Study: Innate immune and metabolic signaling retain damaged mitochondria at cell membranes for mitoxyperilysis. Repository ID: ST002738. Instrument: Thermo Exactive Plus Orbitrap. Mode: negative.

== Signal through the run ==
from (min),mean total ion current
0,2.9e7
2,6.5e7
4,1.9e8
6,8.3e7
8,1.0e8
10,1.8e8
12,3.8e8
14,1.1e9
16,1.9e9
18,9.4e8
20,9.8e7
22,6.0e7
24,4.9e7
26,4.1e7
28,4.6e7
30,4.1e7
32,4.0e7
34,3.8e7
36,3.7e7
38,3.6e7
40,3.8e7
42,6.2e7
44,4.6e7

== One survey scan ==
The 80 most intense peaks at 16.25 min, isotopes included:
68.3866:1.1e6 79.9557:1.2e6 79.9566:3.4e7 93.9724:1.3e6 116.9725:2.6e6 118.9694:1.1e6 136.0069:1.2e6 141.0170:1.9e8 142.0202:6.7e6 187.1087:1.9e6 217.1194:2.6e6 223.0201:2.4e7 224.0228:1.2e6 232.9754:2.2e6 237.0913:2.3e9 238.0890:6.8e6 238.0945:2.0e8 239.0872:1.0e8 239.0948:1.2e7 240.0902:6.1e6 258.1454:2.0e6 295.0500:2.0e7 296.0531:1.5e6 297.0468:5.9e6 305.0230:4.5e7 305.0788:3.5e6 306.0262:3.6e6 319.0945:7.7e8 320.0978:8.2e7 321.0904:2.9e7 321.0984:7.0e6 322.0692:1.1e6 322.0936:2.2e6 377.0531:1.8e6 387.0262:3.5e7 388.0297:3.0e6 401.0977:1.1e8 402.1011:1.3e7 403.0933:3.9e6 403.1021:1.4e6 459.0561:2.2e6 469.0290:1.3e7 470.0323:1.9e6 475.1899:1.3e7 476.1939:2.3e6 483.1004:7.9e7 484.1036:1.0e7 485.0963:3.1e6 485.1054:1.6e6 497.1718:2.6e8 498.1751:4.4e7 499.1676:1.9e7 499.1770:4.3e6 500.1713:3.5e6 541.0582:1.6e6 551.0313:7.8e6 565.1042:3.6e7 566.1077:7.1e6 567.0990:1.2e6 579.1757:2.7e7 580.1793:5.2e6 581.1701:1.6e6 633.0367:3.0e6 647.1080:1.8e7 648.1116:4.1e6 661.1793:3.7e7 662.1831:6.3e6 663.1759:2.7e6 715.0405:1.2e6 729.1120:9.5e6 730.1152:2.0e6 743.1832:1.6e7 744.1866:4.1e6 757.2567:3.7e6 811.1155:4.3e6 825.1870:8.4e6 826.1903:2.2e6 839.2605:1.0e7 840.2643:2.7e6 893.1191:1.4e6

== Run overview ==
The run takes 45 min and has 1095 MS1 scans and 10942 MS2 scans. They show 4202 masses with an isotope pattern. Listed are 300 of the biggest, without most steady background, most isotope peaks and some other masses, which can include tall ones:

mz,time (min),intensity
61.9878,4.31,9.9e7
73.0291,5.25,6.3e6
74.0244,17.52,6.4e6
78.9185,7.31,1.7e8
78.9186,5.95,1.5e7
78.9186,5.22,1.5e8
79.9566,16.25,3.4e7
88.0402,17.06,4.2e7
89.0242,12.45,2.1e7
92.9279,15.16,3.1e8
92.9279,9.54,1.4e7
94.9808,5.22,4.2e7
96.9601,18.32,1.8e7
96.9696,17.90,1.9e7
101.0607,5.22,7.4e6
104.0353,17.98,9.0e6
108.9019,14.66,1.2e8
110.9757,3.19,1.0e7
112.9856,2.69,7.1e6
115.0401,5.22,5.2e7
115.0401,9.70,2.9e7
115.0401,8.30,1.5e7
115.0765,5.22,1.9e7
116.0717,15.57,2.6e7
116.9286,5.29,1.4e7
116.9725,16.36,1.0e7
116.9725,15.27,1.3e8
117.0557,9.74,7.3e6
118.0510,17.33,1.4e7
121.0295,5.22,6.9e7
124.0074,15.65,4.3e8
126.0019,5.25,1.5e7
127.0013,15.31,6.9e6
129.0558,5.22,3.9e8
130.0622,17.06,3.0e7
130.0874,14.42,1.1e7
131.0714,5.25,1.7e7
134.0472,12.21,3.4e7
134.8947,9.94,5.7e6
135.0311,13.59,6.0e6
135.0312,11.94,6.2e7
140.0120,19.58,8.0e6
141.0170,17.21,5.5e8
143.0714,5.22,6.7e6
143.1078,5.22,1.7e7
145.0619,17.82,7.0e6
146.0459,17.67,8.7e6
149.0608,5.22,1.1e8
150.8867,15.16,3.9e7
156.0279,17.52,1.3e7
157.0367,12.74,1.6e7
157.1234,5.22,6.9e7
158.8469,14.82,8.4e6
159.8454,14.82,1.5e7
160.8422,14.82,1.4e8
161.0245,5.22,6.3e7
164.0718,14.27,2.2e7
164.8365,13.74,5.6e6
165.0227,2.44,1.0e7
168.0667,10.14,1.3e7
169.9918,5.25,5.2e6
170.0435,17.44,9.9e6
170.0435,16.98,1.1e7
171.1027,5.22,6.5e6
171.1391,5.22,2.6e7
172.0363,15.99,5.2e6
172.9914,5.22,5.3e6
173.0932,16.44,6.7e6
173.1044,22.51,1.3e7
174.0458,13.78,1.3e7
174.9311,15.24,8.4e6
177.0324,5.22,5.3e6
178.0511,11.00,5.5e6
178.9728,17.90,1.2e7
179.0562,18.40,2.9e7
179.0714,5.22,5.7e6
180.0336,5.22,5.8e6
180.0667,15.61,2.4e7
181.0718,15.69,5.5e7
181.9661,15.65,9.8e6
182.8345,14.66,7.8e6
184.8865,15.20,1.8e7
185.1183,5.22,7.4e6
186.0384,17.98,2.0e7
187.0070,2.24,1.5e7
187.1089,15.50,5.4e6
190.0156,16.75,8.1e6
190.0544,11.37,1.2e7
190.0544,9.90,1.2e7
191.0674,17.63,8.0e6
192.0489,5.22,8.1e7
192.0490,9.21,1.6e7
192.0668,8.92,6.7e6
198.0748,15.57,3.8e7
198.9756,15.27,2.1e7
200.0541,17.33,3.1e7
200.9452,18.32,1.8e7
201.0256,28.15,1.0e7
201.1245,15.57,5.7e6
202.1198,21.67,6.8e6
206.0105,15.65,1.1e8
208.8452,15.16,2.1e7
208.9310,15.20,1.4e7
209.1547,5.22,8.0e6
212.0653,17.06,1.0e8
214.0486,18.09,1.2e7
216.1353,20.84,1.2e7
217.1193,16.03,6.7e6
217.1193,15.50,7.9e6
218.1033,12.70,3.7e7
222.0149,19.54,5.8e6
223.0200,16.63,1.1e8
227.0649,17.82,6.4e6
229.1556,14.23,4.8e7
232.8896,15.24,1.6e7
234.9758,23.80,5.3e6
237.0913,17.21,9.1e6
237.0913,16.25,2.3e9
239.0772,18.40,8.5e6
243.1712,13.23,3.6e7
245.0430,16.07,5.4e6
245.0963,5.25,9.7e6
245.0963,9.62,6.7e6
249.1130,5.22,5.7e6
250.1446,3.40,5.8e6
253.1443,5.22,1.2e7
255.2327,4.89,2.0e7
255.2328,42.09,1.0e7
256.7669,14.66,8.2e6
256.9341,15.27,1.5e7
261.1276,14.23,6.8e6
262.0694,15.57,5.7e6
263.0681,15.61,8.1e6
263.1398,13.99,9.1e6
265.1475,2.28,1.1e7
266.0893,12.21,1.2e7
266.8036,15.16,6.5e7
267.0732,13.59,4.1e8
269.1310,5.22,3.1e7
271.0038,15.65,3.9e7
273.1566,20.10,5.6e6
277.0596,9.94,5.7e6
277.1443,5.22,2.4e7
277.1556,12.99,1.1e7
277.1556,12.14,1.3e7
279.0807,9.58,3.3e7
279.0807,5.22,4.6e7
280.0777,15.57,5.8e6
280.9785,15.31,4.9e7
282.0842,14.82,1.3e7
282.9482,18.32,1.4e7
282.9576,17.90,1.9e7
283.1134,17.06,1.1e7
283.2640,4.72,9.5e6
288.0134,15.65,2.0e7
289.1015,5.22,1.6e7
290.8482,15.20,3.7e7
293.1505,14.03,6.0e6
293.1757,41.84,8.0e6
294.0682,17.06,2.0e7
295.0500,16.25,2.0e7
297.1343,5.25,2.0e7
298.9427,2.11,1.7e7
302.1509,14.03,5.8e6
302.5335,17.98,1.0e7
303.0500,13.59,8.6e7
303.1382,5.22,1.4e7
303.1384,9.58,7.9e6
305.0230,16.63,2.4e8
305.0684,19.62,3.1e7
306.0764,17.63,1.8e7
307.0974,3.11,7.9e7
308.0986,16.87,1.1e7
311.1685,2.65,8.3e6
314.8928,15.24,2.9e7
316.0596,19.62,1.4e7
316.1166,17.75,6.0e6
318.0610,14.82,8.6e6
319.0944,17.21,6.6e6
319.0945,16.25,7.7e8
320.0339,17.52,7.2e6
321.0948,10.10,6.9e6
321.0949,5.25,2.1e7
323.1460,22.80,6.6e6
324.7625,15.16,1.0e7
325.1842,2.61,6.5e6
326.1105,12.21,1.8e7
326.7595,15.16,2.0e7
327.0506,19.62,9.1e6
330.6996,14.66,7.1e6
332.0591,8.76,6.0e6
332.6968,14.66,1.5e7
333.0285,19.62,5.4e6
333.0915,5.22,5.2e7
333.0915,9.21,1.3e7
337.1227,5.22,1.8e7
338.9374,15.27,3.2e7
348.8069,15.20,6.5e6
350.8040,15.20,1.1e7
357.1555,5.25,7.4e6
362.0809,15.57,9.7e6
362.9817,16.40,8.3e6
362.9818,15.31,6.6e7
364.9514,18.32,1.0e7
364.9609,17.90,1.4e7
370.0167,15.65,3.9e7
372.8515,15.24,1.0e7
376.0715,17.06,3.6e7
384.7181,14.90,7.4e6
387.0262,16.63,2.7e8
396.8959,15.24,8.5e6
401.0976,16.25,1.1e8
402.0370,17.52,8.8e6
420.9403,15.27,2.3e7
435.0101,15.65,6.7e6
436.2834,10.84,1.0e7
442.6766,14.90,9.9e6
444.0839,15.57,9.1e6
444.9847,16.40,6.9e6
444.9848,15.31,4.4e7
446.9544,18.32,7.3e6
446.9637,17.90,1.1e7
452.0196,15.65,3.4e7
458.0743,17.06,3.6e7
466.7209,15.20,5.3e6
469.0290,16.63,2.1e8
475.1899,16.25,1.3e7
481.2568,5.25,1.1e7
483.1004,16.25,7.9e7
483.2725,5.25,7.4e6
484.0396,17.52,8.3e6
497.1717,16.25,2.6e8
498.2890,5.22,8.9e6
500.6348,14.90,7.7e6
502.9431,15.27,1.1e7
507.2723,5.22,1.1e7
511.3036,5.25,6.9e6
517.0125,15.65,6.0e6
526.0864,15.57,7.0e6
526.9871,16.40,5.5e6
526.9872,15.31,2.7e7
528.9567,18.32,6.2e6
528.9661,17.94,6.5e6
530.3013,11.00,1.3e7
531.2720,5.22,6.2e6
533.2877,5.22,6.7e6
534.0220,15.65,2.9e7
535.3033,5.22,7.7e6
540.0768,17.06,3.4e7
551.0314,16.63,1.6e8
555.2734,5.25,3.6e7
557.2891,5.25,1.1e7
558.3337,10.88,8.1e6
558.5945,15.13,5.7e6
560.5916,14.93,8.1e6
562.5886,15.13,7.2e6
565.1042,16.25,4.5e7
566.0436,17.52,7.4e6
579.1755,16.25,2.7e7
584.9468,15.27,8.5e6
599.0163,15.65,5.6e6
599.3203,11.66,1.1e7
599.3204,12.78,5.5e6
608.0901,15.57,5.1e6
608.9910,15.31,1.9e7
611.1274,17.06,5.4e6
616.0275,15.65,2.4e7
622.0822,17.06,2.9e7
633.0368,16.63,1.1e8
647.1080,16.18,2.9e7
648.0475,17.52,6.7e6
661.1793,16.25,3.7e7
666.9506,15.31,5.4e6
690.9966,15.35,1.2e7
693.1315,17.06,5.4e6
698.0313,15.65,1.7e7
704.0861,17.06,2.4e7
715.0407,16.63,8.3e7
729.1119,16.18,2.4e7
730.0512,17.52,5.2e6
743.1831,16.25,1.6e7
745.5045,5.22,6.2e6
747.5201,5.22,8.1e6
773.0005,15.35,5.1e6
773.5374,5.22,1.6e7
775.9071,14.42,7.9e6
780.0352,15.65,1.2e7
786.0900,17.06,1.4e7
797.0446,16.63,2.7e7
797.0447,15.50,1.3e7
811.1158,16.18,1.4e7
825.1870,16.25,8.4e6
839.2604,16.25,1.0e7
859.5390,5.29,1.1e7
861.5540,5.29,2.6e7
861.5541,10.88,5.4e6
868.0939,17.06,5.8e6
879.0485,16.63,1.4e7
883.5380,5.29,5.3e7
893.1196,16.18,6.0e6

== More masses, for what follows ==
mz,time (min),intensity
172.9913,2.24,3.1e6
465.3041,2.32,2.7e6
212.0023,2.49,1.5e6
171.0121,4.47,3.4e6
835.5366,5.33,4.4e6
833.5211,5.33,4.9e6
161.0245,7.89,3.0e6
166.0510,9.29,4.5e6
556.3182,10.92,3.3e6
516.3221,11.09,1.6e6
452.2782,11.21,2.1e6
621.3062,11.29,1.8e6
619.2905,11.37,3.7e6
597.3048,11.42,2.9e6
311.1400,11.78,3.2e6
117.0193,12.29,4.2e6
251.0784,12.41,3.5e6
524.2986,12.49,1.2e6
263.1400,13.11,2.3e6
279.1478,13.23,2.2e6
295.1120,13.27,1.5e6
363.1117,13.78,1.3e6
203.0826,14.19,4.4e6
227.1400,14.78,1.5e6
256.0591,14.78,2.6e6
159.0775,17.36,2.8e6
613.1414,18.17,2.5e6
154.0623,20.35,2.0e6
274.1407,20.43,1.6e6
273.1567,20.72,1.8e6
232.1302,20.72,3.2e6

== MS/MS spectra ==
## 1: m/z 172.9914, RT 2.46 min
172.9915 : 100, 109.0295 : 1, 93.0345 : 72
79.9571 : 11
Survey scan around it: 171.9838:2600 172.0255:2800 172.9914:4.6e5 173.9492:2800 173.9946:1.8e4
Phenylsulfate, O=S(=O)(O)Oc1ccccc1; C6H6O4S, [M-H]-. No standard was run.
Ranked candidates for C6H6O4S [M-H]-:
  0.93 Phenylsulfate, O=S(=O)(O)Oc1ccccc1
  0.07 other
Peak assignments:
  93.0345: C6H5O- from *Oc1ccccc1
  172.9915: C6H5O4S- precursor

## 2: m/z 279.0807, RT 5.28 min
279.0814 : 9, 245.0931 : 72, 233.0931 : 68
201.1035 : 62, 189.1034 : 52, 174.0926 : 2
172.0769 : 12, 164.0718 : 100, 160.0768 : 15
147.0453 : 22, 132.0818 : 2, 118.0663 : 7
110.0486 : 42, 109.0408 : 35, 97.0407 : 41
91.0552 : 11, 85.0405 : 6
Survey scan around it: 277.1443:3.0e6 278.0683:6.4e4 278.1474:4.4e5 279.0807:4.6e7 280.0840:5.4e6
[M-H]- of C13H16N2O3S; a weak lead is 3-phenyl-2-(1,3-thiazolidine-4-carbonylamino)propanoic acid, O=C(O)C(Cc1ccccc1)NC(=O)C1CSCN1 or something close to it.
Ranked candidates for C13H16N2O3S [M-H]-:
  0.44 3-phenyl-2-(1,3-thiazolidine-4-carbonylamino)propanoic acid, O=C(O)C(Cc1ccccc1)NC(=O)C1CSCN1
  0.56 other
Peak assignments:
  85.0405: C3H5N2O-
  91.0552: C7H7-
  97.0407: C4H5N2O-
  109.0408: C5H5N2O-
  110.0486: C5H6N2O-•
  118.0663: C8H8N-
  147.0453: C9H7O2-
  160.0768: C10H10NO-
  164.0718: C9H10NO2-
  172.0769: C11H10NO-
  189.1034: C11H13N2O- (loss of C2H2O2S)
  201.1035: C12H13N2O- (loss of CH2O2S)
  233.0931: C12H13N2O3- (loss of CH2S)
  245.0931: C13H13N2O3- (loss of H2S)
  279.0814: C13H15N2O3S- precursor

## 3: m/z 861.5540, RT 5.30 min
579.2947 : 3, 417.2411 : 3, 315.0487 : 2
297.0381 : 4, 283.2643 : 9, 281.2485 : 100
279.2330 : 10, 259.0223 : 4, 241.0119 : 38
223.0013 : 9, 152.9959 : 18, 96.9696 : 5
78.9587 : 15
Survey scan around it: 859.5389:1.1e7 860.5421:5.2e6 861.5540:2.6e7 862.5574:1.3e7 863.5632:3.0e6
phosphatidylinositol; PI 18:1_18:1; C45H83O13P; [M-H]-.
Peak assignments:
  78.9587: O3P-
  96.9696: H2O4P-
  152.9959: C3H6O5P-
  223.0013: C6H8O7P-
  241.0119: C6H10O8P-
  279.2330: C18H31O2-
  281.2485: C18H33O2-
  283.2643: C18H35O2-
  297.0381: C9H14O9P-

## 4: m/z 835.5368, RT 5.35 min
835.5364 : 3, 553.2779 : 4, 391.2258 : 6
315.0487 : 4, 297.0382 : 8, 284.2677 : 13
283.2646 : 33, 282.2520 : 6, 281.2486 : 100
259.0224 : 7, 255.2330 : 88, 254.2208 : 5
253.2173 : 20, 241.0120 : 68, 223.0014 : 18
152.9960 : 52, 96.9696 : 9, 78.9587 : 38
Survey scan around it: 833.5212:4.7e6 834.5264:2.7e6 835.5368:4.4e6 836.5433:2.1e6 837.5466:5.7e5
phosphatidylinositol; PI 16:0_18:1; C43H81O13P; [M-H]-.
Peak assignments:
  78.9587: O3P-
  96.9696: H2O4P-
  152.9960: C3H6O5P-
  223.0014: C6H8O7P-
  241.0120: C6H10O8P-
  253.2173: C16H29O2-
  255.2330: C16H31O2-
  259.0224: C6H12O9P-
  281.2486: C18H33O2-
  283.2646: C18H35O2-
  297.0382: C9H14O9P-
  315.0487: C9H16O10P-
  391.2258: C19H36O6P-
  835.5364: C43H80O13P- precursor

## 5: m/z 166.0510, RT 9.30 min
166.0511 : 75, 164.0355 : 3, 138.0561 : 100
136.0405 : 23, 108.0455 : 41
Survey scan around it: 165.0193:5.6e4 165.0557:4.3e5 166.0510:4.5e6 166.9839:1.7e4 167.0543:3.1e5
Neutral formula C8H9NO3 ([M-H]-); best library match Pyridoxal, SMILES Cc1ncc(CO)c(C=O)c1O. Regioisomers cannot be ruled out by MS2.
Peak assignments:
  108.0455: C6H6NO- (loss of C2H2O2)
  136.0405: C7H6NO2- (loss of CH2O)
  138.0561: C7H8NO2- (loss of CO)
  166.0511: C8H8NO3- precursor

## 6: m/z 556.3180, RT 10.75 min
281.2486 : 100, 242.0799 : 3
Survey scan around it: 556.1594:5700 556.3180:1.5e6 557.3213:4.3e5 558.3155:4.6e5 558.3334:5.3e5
Tentatively the lipid LPC 18:1 (C26H52NO7P, [M+Cl]-).
Peak assignments:
  281.2486: C18H33O2-

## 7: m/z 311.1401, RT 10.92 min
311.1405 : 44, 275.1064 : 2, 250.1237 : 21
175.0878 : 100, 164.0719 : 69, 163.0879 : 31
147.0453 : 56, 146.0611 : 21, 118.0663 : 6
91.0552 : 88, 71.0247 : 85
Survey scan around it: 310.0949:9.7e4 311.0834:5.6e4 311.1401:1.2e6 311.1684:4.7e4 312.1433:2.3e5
Phe-Phe, NC(Cc1ccccc1)C(=O)NC(Cc1ccccc1)C(=O)O or a close isomer (C18H20N2O3, [M-H]-). Likely class: Carboxylic acids and derivatives.
Peak assignments:
  71.0247: C2H3N2O-
  91.0552: C7H7-
  118.0663: C8H8N-
  146.0611: C9H8NO-
  147.0453: C9H7O2-
  163.0879: C9H11N2O-
  164.0719: C9H10NO2-
  175.0878: C10H11N2O-
  250.1237: C17H16NO- (loss of CH3NO2)
  311.1405: C18H19N2O3- precursor

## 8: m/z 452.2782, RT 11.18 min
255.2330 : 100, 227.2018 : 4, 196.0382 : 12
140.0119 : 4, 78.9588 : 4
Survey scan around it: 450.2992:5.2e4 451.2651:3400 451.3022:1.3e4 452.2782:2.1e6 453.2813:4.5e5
Level 3: LPE 16:0 | C21H44NO7P | [M-H]-. The spectrum gives chain length, not branching or attachment site.
Peak assignments:
  78.9588: O3P-
  196.0382: C5H11NO5P-
  227.2018: C14H27O2-
  255.2330: C16H31O2-

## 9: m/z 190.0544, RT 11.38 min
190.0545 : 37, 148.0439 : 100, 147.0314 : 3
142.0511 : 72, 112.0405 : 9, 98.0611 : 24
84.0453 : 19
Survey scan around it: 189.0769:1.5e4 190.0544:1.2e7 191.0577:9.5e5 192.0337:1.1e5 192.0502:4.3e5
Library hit: N-acetyl-dl-methionine; C7H13NO3S; [M-H]-; CSCCC(N=C(C)O)C(=O)O.
Peak assignments:
  84.0453: C4H6NO-
  98.0611: C5H8NO- (loss of C2H4O2S)
  112.0405: C5H6NO2- (loss of C2H6OS)
  142.0511: C6H8NO3- (loss of CH4S)
  148.0439: C5H10NO2S- (loss of C2H2O)
  190.0545: C7H12NO3S- precursor

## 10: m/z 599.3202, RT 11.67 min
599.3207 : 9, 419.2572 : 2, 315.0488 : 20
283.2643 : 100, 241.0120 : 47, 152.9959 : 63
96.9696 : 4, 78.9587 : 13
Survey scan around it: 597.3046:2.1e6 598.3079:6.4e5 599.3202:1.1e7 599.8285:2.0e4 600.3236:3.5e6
Fragments are those of a lysophosphatidylinositol. Mass fits LPI 18:0, C27H53O12P, as [M-H]-.
Peak assignments:
  78.9587: O3P-
  152.9959: C3H6O5P-
  241.0120: C6H10O8P-
  283.2643: C18H35O2-
  315.0488: C9H16O10P-
  599.3207: C27H52O12P- precursor

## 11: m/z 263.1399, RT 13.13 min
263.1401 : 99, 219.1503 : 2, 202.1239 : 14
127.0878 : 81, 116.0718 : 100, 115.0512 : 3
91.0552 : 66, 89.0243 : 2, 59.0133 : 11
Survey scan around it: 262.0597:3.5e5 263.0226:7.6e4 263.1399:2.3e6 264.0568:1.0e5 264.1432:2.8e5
[M-H]- of C14H20N2O3; probably Phenylalanylvaline, CC(C)C(NC(=O)C(N)Cc1ccccc1)C(=O)O or a near isomer.
Peak assignments:
  59.0133: C2H3O2-
  91.0552: C7H7-
  116.0718: C5H10NO2-
  127.0878: C6H11N2O-
  202.1239: C13H16NO- (loss of CH3NO2)
  263.1401: C14H19N2O3- precursor

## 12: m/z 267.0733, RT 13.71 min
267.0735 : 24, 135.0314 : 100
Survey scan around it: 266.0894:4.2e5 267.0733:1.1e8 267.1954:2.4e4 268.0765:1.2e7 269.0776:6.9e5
[M-H]- of C10H12N4O5, probably Inosine, O=c1nc[nH]c2c1ncn2C1OC(CO)C(O)C1O. This scan alone may not settle the call.
Ranked candidates for C10H12N4O5 [M-H]-:
  0.74 Inosine, O=c1nc[nH]c2c1ncn2C1OC(CO)C(O)C1O
  0.05 Allopurinol riboside, OCC1OC(n2ncc3c(O)ncnc32)C(O)C1O
  0.21 other
Peak assignments:
  135.0314: C5H3N4O- from *n1cnc2c(=O)nc[nH]c21
  267.0735: C10H11N4O5- precursor

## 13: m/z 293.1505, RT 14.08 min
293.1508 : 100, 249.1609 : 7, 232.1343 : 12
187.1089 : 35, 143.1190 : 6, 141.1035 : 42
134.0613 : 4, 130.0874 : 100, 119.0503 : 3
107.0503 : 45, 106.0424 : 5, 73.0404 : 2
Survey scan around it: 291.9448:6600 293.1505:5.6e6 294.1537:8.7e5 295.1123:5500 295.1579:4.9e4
[M-H]- of C15H22N2O4; a weak lead is H-Tyr-Leu-OH, CC(C)CC(NC(=O)C(N)Cc1ccc(O)cc1)C(=O)O or something close to it.
Peak assignments:
  107.0503: C7H7O-
  130.0874: C6H12NO2-
  134.0613: C8H8NO-
  141.1035: C7H13N2O-
  143.1190: C7H15N2O-
  187.1089: C8H15N2O3-
  232.1343: C14H18NO2- (loss of CH3NO2)
  249.1609: C14H21N2O2- (loss of CO2)
  293.1508: C15H21N2O4- precursor

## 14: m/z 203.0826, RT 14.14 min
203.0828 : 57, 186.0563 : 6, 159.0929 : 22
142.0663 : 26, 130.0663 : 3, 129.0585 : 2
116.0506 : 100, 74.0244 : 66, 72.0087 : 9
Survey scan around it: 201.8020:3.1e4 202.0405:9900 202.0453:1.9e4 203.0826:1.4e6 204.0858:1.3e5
[M-H]-, C11H12N2O2, c1ccc2c(CC(N)C(=O)O)c[nH]c2c1, Tryptophan [level 2].
Peak assignments:
  72.0087: C2H2NO2-
  74.0244: C2H4NO2- glycinate
  116.0506: C8H6N- from *c1c[nH]c2ccccc12
  130.0663: C9H8N- from *Cc1c[nH]c2ccccc12
  142.0663: C10H8N- (loss of CH3NO2)
  159.0929: C10H11N2- (loss of CO2)
  186.0563: C11H8NO2- (loss of NH3)
  203.0828: C11H11N2O2- precursor

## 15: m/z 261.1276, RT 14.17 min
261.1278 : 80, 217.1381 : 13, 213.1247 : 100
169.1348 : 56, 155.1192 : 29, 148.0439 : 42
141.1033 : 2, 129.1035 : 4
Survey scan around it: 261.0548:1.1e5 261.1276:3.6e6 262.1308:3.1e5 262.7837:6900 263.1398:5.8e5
[M-H]- of C11H22N2O3S; a weak lead is Leu-met, CSCCC(NC(=O)C(N)CC(C)C)C(=O)O or something close to it. Likely class: Carboxylic acids and derivatives.
Ranked candidates for C11H22N2O3S [M-H]-:
  0.18 H-Ile-Met-OH, CCC(C)C(N)C(=O)NC(CCSC)C(=O)O
  0.18 Leu-met, CSCCC(NC(=O)C(N)CC(C)C)C(=O)O
  0.64 other
Peak assignments:
  148.0439: C5H10NO2S-
  155.1192: C8H15N2O-
  169.1348: C9H17N2O- (loss of C2H4O2S)
  213.1247: C10H17N2O3- (loss of CH4S)
  217.1381: C10H21N2OS- (loss of CO2)
  261.1278: C11H21N2O3S- precursor

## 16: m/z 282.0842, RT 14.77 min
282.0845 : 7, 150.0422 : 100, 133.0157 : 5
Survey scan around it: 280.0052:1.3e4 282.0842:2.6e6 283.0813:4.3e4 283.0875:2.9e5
[M-H]- of C10H13N5O5; probably Guanosine, Nc1nc2c(ncn2C2OC(CO)C(O)C2O)c(=O)[nH]1 or a near isomer.
Ranked candidates for C10H13N5O5 [M-H]-:
  0.32 Guanosine, Nc1nc2c(ncn2C2OC(CO)C(O)C2O)c(=O)[nH]1
  0.05 Nc1nc2c(ncn2C2(O)COC(CO)C2O)c(=O)[nH]1
  0.63 other
Peak assignments:
  150.0422: C5H4N5O-
  282.0845: C10H12N5O5- precursor

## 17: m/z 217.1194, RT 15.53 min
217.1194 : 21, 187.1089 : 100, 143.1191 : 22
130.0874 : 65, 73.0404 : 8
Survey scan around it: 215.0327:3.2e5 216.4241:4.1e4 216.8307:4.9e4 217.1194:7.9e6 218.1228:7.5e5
[M-H]- of C9H18N2O4; probably Serylleucine, CC(C)CC(NC(=O)C(N)CO)C(=O)O or a near isomer.
Ranked candidates for C9H18N2O4 [M-H]-:
  0.39 Serylleucine, CC(C)CC(NC(=O)C(N)CO)C(=O)O
  0.12 Ser-Ile, CCC(C)C(NC(=O)C(N)CO)C(=O)O
  0.49 other
Peak assignments:
  73.0404: C2H5N2O-
  130.0874: C6H12NO2- (loss of C3H5NO2)
  143.1191: C7H15N2O- (loss of C2H2O3)
  187.1089: C8H15N2O3- (loss of CH2O)
  217.1194: C9H17N2O4- precursor

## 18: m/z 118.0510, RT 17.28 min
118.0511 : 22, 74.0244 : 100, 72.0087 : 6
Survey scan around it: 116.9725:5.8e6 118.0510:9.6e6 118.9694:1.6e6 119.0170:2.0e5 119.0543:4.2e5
[M-H]- of C4H9NO3, probably threonine, CC(O)C(N)C(=O)O.
Ranked candidates for C4H9NO3 [M-H]-:
  0.80 threonine, CC(O)C(N)C(=O)O
  0.04 1-amino-1,3-dihydroxybutan-2-one, CC(O)C(=O)C(N)O
  0.16 other
Peak assignments:
  72.0087: C2H2NO2- (loss of C2H6O)
  74.0244: C2H4NO2- glycinate
  118.0511: C4H8NO3- precursor

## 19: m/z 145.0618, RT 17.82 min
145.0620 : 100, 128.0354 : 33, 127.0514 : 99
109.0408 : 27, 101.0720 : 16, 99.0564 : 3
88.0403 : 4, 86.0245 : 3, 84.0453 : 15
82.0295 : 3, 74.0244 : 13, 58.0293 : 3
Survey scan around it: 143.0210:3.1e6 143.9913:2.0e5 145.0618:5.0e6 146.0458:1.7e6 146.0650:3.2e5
[M-H]- of Glutamine (C5H10N2O3); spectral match. NC(=O)CCC(N)C(=O)O Could also be Ala-gly (CC(N)C(=O)NCC(=O)O).
Peak assignments:
  74.0244: C2H4NO2- (loss of C3H5NO)
  84.0453: C4H6NO- (loss of CH3NO2)
  101.0720: C4H9N2O- (loss of CO2)
  109.0408: C5H5N2O- (loss of 2 H2O)
  127.0514: C5H7N2O2- (loss of H2O)
  128.0354: C5H6NO3- (loss of NH3)
  145.0620: C5H9N2O3- precursor

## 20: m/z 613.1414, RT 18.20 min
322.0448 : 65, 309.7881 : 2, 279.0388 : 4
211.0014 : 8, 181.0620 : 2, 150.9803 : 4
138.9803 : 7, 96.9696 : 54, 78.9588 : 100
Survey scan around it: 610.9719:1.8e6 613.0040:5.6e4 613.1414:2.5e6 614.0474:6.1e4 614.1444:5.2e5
[M-H]- of C20H31N4O16P, probably CMP-N-acetyl-beta-neuraminate, CC(=O)NC1C(O)CC(OP(=O)(O)OCC2OC(n3ccc(N)nc3=O)C(O)C2O)(C(=O)O)OC1C(O)C(O)CO.
Ranked candidates for C20H31N4O16P [M-H]-:
  0.76 CMP-N-acetyl-beta-neuraminate, CC(=O)NC1C(O)CC(OP(=O)(O)OCC2OC(n3ccc(N)nc3=O)C(O)C2O)(C(=O)O)OC1C(O)C(O)CO
  0.24 other
Peak assignments:
  78.9588: O3P- metaphosphate
  96.9696: H2O4P- dihydrogen phosphate
  138.9803: C2H4O5P-
  211.0014: C5H8O7P-
  322.0448: C9H13N3O8P- from *OP(=O)(O)OCC1OC(n2ccc(N)nc2=O)C(O)C1O

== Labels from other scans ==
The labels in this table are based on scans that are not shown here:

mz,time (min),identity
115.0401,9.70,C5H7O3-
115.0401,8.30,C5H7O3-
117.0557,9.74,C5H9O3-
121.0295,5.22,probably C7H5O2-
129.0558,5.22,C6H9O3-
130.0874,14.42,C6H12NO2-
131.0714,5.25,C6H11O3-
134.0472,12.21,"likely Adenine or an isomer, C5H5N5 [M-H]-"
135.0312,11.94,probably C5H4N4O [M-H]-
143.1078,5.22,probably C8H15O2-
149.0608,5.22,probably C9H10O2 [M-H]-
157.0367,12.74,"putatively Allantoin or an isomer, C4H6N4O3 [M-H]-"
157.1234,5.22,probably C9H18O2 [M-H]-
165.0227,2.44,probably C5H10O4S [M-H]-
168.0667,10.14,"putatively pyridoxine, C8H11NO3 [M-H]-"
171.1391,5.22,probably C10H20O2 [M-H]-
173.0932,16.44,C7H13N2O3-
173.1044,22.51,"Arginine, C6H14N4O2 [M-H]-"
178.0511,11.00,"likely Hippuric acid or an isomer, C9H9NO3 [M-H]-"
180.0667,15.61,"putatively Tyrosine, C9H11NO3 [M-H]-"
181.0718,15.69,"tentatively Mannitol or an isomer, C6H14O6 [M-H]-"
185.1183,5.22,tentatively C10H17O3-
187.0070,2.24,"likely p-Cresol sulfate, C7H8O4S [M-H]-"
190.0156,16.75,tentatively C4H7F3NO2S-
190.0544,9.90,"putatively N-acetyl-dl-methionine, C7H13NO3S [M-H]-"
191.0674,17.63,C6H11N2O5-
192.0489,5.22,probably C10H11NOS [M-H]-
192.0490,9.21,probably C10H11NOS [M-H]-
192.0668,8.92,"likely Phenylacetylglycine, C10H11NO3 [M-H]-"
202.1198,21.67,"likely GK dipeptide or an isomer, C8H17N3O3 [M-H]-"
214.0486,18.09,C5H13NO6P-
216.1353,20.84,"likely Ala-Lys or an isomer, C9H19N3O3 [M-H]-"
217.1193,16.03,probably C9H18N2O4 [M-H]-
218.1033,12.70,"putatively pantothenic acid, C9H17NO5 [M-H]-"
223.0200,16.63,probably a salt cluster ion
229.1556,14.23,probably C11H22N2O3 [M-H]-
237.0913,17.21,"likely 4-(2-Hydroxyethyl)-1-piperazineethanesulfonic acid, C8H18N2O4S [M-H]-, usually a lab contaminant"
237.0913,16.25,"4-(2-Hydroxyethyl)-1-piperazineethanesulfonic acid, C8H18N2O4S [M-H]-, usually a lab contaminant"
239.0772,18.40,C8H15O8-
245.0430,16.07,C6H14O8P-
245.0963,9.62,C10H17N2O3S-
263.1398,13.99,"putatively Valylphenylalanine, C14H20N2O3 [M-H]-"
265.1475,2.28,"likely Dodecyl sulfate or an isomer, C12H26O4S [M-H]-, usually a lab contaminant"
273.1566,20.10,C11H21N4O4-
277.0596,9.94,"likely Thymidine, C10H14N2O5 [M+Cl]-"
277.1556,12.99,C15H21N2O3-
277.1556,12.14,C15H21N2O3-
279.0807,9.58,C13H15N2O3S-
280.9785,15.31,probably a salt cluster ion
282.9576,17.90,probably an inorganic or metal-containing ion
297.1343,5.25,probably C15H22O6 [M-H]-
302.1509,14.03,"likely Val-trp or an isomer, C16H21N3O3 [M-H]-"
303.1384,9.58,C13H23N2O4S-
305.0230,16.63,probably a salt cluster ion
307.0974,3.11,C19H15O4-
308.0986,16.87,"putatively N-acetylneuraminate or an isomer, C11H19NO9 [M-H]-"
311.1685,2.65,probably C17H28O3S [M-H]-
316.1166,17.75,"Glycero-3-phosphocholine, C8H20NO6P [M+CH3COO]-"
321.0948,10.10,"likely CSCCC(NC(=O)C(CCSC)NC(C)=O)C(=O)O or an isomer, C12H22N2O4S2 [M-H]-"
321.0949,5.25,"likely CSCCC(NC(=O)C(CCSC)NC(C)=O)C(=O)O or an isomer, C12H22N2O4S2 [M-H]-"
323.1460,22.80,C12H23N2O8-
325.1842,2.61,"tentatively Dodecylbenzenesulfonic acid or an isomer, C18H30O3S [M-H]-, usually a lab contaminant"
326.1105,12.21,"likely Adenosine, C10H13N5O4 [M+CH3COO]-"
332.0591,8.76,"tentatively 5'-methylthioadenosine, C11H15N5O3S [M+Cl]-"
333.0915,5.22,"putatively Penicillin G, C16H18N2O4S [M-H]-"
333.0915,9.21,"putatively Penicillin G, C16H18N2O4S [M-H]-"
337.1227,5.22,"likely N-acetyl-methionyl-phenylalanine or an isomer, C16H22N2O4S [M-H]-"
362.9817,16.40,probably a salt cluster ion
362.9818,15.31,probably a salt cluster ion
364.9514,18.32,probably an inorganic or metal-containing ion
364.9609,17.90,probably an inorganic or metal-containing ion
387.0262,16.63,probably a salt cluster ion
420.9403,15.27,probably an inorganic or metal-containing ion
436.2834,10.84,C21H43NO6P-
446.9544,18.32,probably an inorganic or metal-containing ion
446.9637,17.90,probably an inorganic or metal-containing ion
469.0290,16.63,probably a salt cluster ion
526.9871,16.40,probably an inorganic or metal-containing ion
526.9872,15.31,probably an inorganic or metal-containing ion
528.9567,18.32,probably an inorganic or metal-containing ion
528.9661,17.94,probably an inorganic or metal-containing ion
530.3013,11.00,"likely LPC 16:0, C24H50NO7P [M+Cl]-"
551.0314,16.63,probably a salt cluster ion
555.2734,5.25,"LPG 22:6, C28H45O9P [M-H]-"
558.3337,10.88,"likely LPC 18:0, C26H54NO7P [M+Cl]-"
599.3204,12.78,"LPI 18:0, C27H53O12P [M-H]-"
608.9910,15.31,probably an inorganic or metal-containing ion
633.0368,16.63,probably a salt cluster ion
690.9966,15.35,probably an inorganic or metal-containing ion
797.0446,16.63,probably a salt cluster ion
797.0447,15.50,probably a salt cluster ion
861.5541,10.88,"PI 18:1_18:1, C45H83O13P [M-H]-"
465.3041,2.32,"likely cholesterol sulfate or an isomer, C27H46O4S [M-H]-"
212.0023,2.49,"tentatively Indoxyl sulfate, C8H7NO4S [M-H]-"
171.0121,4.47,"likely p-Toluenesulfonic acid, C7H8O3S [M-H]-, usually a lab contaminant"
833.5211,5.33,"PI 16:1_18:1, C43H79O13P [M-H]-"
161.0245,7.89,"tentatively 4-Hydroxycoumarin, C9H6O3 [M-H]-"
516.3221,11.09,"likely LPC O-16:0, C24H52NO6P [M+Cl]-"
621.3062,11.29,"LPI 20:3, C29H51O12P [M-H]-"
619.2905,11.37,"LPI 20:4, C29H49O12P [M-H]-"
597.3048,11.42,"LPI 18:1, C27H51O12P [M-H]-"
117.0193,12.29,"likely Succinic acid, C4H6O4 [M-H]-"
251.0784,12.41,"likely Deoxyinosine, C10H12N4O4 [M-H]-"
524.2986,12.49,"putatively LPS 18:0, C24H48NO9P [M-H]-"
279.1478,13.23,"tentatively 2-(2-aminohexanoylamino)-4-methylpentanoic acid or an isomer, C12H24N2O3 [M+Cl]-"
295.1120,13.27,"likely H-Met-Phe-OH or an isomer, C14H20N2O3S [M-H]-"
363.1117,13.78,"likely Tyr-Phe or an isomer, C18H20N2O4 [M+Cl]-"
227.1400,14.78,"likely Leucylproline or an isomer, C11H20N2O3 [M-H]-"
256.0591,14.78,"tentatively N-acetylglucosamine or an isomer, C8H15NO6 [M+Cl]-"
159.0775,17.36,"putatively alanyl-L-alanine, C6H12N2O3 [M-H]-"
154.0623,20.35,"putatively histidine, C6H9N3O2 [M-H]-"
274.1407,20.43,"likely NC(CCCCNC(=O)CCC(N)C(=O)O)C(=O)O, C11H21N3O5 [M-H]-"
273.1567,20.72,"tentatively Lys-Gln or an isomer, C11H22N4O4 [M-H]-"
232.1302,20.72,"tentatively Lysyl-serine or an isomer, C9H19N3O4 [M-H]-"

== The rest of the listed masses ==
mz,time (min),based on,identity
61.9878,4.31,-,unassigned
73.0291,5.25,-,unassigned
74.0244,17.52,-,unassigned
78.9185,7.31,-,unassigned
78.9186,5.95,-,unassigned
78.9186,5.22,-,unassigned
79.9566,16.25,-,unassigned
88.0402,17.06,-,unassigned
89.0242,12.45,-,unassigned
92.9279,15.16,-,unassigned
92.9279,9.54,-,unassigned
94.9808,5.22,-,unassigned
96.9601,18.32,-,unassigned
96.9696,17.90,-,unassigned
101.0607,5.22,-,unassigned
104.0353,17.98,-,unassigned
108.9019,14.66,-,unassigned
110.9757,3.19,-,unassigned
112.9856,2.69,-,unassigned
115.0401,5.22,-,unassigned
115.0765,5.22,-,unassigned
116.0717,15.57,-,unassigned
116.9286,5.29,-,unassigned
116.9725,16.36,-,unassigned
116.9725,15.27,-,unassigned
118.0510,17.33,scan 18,"likely threonine, C4H9NO3 [M-H]-"
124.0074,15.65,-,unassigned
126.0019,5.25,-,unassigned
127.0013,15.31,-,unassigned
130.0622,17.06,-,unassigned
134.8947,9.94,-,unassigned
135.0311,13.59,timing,probably an in-source fragment of the molecule that gives 267.0732 (likely Inosine)
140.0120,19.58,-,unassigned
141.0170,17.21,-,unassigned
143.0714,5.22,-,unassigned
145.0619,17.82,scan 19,"putatively Glutamine or an isomer, C5H10N2O3 [M-H]-"
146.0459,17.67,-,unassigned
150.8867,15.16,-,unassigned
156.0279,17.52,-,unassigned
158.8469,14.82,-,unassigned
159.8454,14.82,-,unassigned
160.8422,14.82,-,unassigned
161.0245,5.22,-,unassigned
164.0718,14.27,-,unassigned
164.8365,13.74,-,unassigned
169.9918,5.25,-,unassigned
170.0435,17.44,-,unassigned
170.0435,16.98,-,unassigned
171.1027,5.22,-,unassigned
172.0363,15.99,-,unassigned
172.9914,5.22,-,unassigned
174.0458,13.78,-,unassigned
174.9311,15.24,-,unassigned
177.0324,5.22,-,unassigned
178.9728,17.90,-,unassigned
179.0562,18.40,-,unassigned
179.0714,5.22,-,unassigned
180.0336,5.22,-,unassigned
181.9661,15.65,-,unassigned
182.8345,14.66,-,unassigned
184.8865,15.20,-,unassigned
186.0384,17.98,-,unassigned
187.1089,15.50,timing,probably an in-source fragment of the molecule that gives 217.1193 (likely Serylleucine or an isomer)
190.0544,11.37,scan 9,"putatively N-acetyl-dl-methionine, C7H13NO3S [M-H]-"
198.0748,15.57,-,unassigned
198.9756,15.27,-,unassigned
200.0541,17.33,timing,probably [M-H+CH3COONa]- of the molecule that gives 118.0510 (likely threonine)
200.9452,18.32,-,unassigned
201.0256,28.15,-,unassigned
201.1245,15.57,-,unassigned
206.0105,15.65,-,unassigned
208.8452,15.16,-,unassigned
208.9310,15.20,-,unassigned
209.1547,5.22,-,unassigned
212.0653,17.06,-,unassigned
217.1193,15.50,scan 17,"likely Serylleucine or an isomer, C9H18N2O4 [M-H]-"
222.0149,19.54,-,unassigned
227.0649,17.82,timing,probably [M-H+CH3COONa]- of the molecule that gives 145.0619 (putatively Glutamine or an isomer)
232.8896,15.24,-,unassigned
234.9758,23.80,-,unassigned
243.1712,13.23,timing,probably [M-H]- of the molecule that gives 279.1478 (C12H24N2O3)
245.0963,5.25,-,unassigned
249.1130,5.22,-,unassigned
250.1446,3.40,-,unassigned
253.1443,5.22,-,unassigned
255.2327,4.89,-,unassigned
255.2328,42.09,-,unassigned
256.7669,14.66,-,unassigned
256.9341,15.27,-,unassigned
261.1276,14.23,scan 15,"tentatively Leu-met or an isomer, C11H22N2O3S [M-H]-"
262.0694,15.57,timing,probably [M-H+CH3COONa]- of the molecule that gives 180.0667 (putatively Tyrosine)
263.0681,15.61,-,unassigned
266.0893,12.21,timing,probably [M-H]- of the molecule that gives 326.1105 (likely Adenosine)
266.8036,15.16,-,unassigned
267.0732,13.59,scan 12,"likely Inosine, C10H12N4O5 [M-H]-"
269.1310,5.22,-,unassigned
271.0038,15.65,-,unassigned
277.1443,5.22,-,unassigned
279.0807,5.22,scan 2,"tentatively 3-phenyl-2-(1,3-thiazolidine-4-carbonylamino)propanoic acid or an isomer, C13H16N2O3S [M-H]-"
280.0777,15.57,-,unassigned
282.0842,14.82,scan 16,"likely Guanosine or an isomer, C10H13N5O5 [M-H]-"
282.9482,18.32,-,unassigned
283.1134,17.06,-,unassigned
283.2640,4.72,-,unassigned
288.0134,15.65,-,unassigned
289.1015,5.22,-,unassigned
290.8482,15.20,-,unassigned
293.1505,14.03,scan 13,"tentatively H-Tyr-Leu-OH or an isomer, C15H22N2O4 [M-H]-"
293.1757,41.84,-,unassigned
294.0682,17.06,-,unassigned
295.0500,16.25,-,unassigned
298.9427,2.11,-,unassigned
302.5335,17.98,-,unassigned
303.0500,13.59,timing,probably [M+Cl]- of the molecule that gives 267.0732 (likely Inosine)
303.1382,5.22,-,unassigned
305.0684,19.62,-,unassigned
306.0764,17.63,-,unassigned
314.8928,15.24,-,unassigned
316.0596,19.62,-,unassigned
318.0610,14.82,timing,probably [M+Cl]- of the molecule that gives 282.0842 (likely Guanosine or an isomer)
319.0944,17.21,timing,"probably [M-H+CH3COONa]- of the molecule that gives 237.0913 (C8H18N2O4S), usually a lab contaminant"
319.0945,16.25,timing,"probably [M-H+CH3COONa]- of the molecule that gives 237.0913 (C8H18N2O4S), usually a lab contaminant"
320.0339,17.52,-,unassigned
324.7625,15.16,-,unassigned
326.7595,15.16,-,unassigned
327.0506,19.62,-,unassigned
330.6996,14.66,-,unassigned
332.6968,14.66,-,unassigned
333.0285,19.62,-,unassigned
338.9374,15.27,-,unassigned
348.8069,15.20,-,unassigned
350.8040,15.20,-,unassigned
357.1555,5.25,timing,probably [M+CH3COO]- of the molecule that gives 297.1343 (C15H22O6)
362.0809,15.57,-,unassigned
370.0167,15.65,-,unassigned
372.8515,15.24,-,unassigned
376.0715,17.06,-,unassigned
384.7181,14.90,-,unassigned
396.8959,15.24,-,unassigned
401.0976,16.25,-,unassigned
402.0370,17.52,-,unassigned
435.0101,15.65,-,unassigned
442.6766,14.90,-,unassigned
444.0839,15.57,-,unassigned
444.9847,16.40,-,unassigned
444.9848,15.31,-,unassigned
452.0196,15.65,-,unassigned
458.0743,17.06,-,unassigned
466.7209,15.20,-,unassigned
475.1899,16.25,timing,"probably [2M-H]- of the molecule that gives 237.0913 (C8H18N2O4S), usually a lab contaminant"
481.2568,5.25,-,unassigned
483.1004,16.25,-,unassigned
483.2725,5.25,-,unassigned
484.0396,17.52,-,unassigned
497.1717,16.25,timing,"probably [2M+Na-2H]- of the molecule that gives 237.0913 (C8H18N2O4S), usually a lab contaminant"
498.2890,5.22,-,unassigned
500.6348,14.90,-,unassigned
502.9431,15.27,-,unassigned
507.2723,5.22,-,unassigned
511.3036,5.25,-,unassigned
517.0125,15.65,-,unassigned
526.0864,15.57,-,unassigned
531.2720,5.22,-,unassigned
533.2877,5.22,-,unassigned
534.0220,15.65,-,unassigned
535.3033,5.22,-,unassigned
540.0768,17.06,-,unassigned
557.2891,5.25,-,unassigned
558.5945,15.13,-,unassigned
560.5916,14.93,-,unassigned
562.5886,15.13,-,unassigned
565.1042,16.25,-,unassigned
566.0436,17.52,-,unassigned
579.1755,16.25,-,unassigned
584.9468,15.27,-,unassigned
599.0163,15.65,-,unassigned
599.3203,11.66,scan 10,"LPI 18:0, C27H53O12P [M-H]-"
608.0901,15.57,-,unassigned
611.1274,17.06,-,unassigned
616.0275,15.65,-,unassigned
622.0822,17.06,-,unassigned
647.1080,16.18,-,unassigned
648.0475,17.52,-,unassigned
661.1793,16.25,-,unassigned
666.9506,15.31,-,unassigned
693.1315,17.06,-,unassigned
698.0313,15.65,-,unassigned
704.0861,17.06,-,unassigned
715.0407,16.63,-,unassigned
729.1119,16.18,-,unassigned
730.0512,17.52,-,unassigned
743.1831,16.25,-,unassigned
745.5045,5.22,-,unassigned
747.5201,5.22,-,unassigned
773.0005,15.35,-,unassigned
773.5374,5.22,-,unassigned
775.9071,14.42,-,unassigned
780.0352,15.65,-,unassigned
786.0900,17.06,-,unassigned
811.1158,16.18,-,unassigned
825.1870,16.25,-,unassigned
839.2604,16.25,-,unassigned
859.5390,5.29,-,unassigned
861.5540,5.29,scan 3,"PI 18:1_18:1, C45H83O13P [M-H]-"
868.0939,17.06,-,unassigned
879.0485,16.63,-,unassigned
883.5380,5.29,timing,probably [M+Na-2H]- of the molecule that gives 861.5540 (PI 18:1_18:1)
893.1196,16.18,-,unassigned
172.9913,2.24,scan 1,"Phenylsulfate, C6H6O4S [M-H]-"
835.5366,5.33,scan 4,"PI 16:0_18:1, C43H81O13P [M-H]-"
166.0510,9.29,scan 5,"putatively Pyridoxal, C8H9NO3 [M-H]-"
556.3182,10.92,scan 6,"tentatively LPC 18:1, C26H52NO7P [M+Cl]-"
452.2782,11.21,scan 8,"LPE 16:0, C21H44NO7P [M-H]-"
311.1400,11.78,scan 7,"Phe-Phe or an isomer, C18H20N2O3 [M-H]-"
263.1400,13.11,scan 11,"likely Phenylalanylvaline or an isomer, C14H20N2O3 [M-H]-"
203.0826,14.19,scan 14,"putatively Tryptophan, C11H12N2O2 [M-H]-"
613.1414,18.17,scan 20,"likely CMP-N-acetyl-beta-neuraminate, C20H31N4O16P [M-H]-"

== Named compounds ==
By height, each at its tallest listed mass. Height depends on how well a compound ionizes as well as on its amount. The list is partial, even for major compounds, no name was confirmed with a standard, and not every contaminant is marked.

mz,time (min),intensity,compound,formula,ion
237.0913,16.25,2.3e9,"4-(2-Hydroxyethyl)-1-piperazineethanesulfonic acid, usually a lab contaminant",C8H18N2O4S,[M-H]-
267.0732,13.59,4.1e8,likely Inosine,C10H12N4O5,[M-H]-
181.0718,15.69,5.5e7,tentatively Mannitol or an isomer,C6H14O6,[M-H]-
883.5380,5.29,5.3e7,PI 18:1_18:1,C45H83O13P,probably [M+Na-2H]-
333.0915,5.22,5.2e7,putatively Penicillin G,C16H18N2O4S,[M-H]-
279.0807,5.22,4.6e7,"tentatively 3-phenyl-2-(1,3-thiazolidine-4-carbonylamino)propanoic acid or an isomer",C13H16N2O3S,[M-H]-
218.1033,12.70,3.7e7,putatively pantothenic acid,C9H17NO5,[M-H]-
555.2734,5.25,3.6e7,LPG 22:6,C28H45O9P,[M-H]-
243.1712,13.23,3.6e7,tentatively 2-(2-aminohexanoylamino)-4-methylpentanoic acid or an isomer,C12H24N2O3,probably [M-H]-
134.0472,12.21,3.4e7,likely Adenine or an isomer,C5H5N5,[M-H]-
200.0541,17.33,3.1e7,likely threonine,C4H9NO3,probably [M-H+CH3COONa]-
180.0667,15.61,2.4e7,putatively Tyrosine,C9H11NO3,[M-H]-
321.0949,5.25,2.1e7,likely CSCCC(NC(=O)C(CCSC)NC(C)=O)C(=O)O or an isomer,C12H22N2O4S2,[M-H]-
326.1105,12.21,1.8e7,likely Adenosine,C10H13N5O4,[M+CH3COO]-
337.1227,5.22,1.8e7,likely N-acetyl-methionyl-phenylalanine or an isomer,C16H22N2O4S,[M-H]-
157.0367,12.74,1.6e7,putatively Allantoin or an isomer,C4H6N4O3,[M-H]-
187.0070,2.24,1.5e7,likely p-Cresol sulfate,C7H8O4S,[M-H]-
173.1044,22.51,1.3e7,Arginine,C6H14N4O2,[M-H]-
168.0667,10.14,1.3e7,putatively pyridoxine,C8H11NO3,[M-H]-
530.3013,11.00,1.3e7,likely LPC 16:0,C24H50NO7P,[M+Cl]-
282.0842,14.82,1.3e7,likely Guanosine or an isomer,C10H13N5O5,[M-H]-
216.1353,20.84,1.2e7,likely Ala-Lys or an isomer,C9H19N3O3,[M-H]-
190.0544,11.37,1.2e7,putatively N-acetyl-dl-methionine,C7H13NO3S,[M-H]-
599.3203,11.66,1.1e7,LPI 18:0,C27H53O12P,[M-H]-
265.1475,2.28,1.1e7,"likely Dodecyl sulfate or an isomer, usually a lab contaminant",C12H26O4S,[M-H]-
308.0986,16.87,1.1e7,putatively N-acetylneuraminate or an isomer,C11H19NO9,[M-H]-
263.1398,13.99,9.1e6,putatively Valylphenylalanine,C14H20N2O3,[M-H]-
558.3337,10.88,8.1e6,likely LPC 18:0,C26H54NO7P,[M+Cl]-
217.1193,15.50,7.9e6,likely Serylleucine or an isomer,C9H18N2O4,[M-H]-
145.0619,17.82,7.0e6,putatively Glutamine or an isomer,C5H10N2O3,[M-H]-
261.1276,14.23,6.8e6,tentatively Leu-met or an isomer,C11H22N2O3S,[M-H]-
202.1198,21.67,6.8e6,likely GK dipeptide or an isomer,C8H17N3O3,[M-H]-
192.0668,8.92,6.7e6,likely Phenylacetylglycine,C10H11NO3,[M-H]-
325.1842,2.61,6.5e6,"tentatively Dodecylbenzenesulfonic acid or an isomer, usually a lab contaminant",C18H30O3S,[M-H]-
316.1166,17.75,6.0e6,Glycero-3-phosphocholine,C8H20NO6P,[M+CH3COO]-
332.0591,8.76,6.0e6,tentatively 5'-methylthioadenosine,C11H15N5O3S,[M+Cl]-
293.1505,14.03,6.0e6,tentatively H-Tyr-Leu-OH or an isomer,C15H22N2O4,[M-H]-
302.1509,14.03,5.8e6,likely Val-trp or an isomer,C16H21N3O3,[M-H]-
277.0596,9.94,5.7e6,likely Thymidine,C10H14N2O5,[M+Cl]-
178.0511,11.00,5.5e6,likely Hippuric acid or an isomer,C9H9NO3,[M-H]-
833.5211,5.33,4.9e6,PI 16:1_18:1,C43H79O13P,[M-H]-
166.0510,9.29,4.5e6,putatively Pyridoxal,C8H9NO3,[M-H]-
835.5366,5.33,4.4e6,PI 16:0_18:1,C43H81O13P,[M-H]-
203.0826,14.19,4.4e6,putatively Tryptophan,C11H12N2O2,[M-H]-
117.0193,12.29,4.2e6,likely Succinic acid,C4H6O4,[M-H]-
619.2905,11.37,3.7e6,LPI 20:4,C29H49O12P,[M-H]-
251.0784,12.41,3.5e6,likely Deoxyinosine,C10H12N4O4,[M-H]-
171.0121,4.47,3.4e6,"likely p-Toluenesulfonic acid, usually a lab contaminant",C7H8O3S,[M-H]-
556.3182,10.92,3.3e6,tentatively LPC 18:1,C26H52NO7P,[M+Cl]-
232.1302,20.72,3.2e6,tentatively Lysyl-serine or an isomer,C9H19N3O4,[M-H]-
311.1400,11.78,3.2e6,Phe-Phe or an isomer,C18H20N2O3,[M-H]-
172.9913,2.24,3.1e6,Phenylsulfate,C6H6O4S,[M-H]-
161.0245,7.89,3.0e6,tentatively 4-Hydroxycoumarin,C9H6O3,[M-H]-
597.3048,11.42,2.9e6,LPI 18:1,C27H51O12P,[M-H]-
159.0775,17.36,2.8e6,putatively alanyl-L-alanine,C6H12N2O3,[M-H]-
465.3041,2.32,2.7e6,likely cholesterol sulfate or an isomer,C27H46O4S,[M-H]-
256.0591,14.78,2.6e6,tentatively N-acetylglucosamine or an isomer,C8H15NO6,[M+Cl]-
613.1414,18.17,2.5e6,likely CMP-N-acetyl-beta-neuraminate,C20H31N4O16P,[M-H]-
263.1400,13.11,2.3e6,likely Phenylalanylvaline or an isomer,C14H20N2O3,[M-H]-
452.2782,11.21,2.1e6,LPE 16:0,C21H44NO7P,[M-H]-
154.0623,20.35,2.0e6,putatively histidine,C6H9N3O2,[M-H]-
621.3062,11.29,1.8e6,LPI 20:3,C29H51O12P,[M-H]-
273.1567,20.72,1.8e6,tentatively Lys-Gln or an isomer,C11H22N4O4,[M-H]-
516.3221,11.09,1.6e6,likely LPC O-16:0,C24H52NO6P,[M+Cl]-
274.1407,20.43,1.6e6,likely NC(CCCCNC(=O)CCC(N)C(=O)O)C(=O)O,C11H21N3O5,[M-H]-
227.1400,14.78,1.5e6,likely Leucylproline or an isomer,C11H20N2O3,[M-H]-
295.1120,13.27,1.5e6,likely H-Met-Phe-OH or an isomer,C14H20N2O3S,[M-H]-
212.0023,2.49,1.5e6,tentatively Indoxyl sulfate,C8H7NO4S,[M-H]-
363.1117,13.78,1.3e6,likely Tyr-Phe or an isomer,C18H20N2O4,[M+Cl]-
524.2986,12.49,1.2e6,putatively LPS 18:0,C24H48NO9P,[M-H]-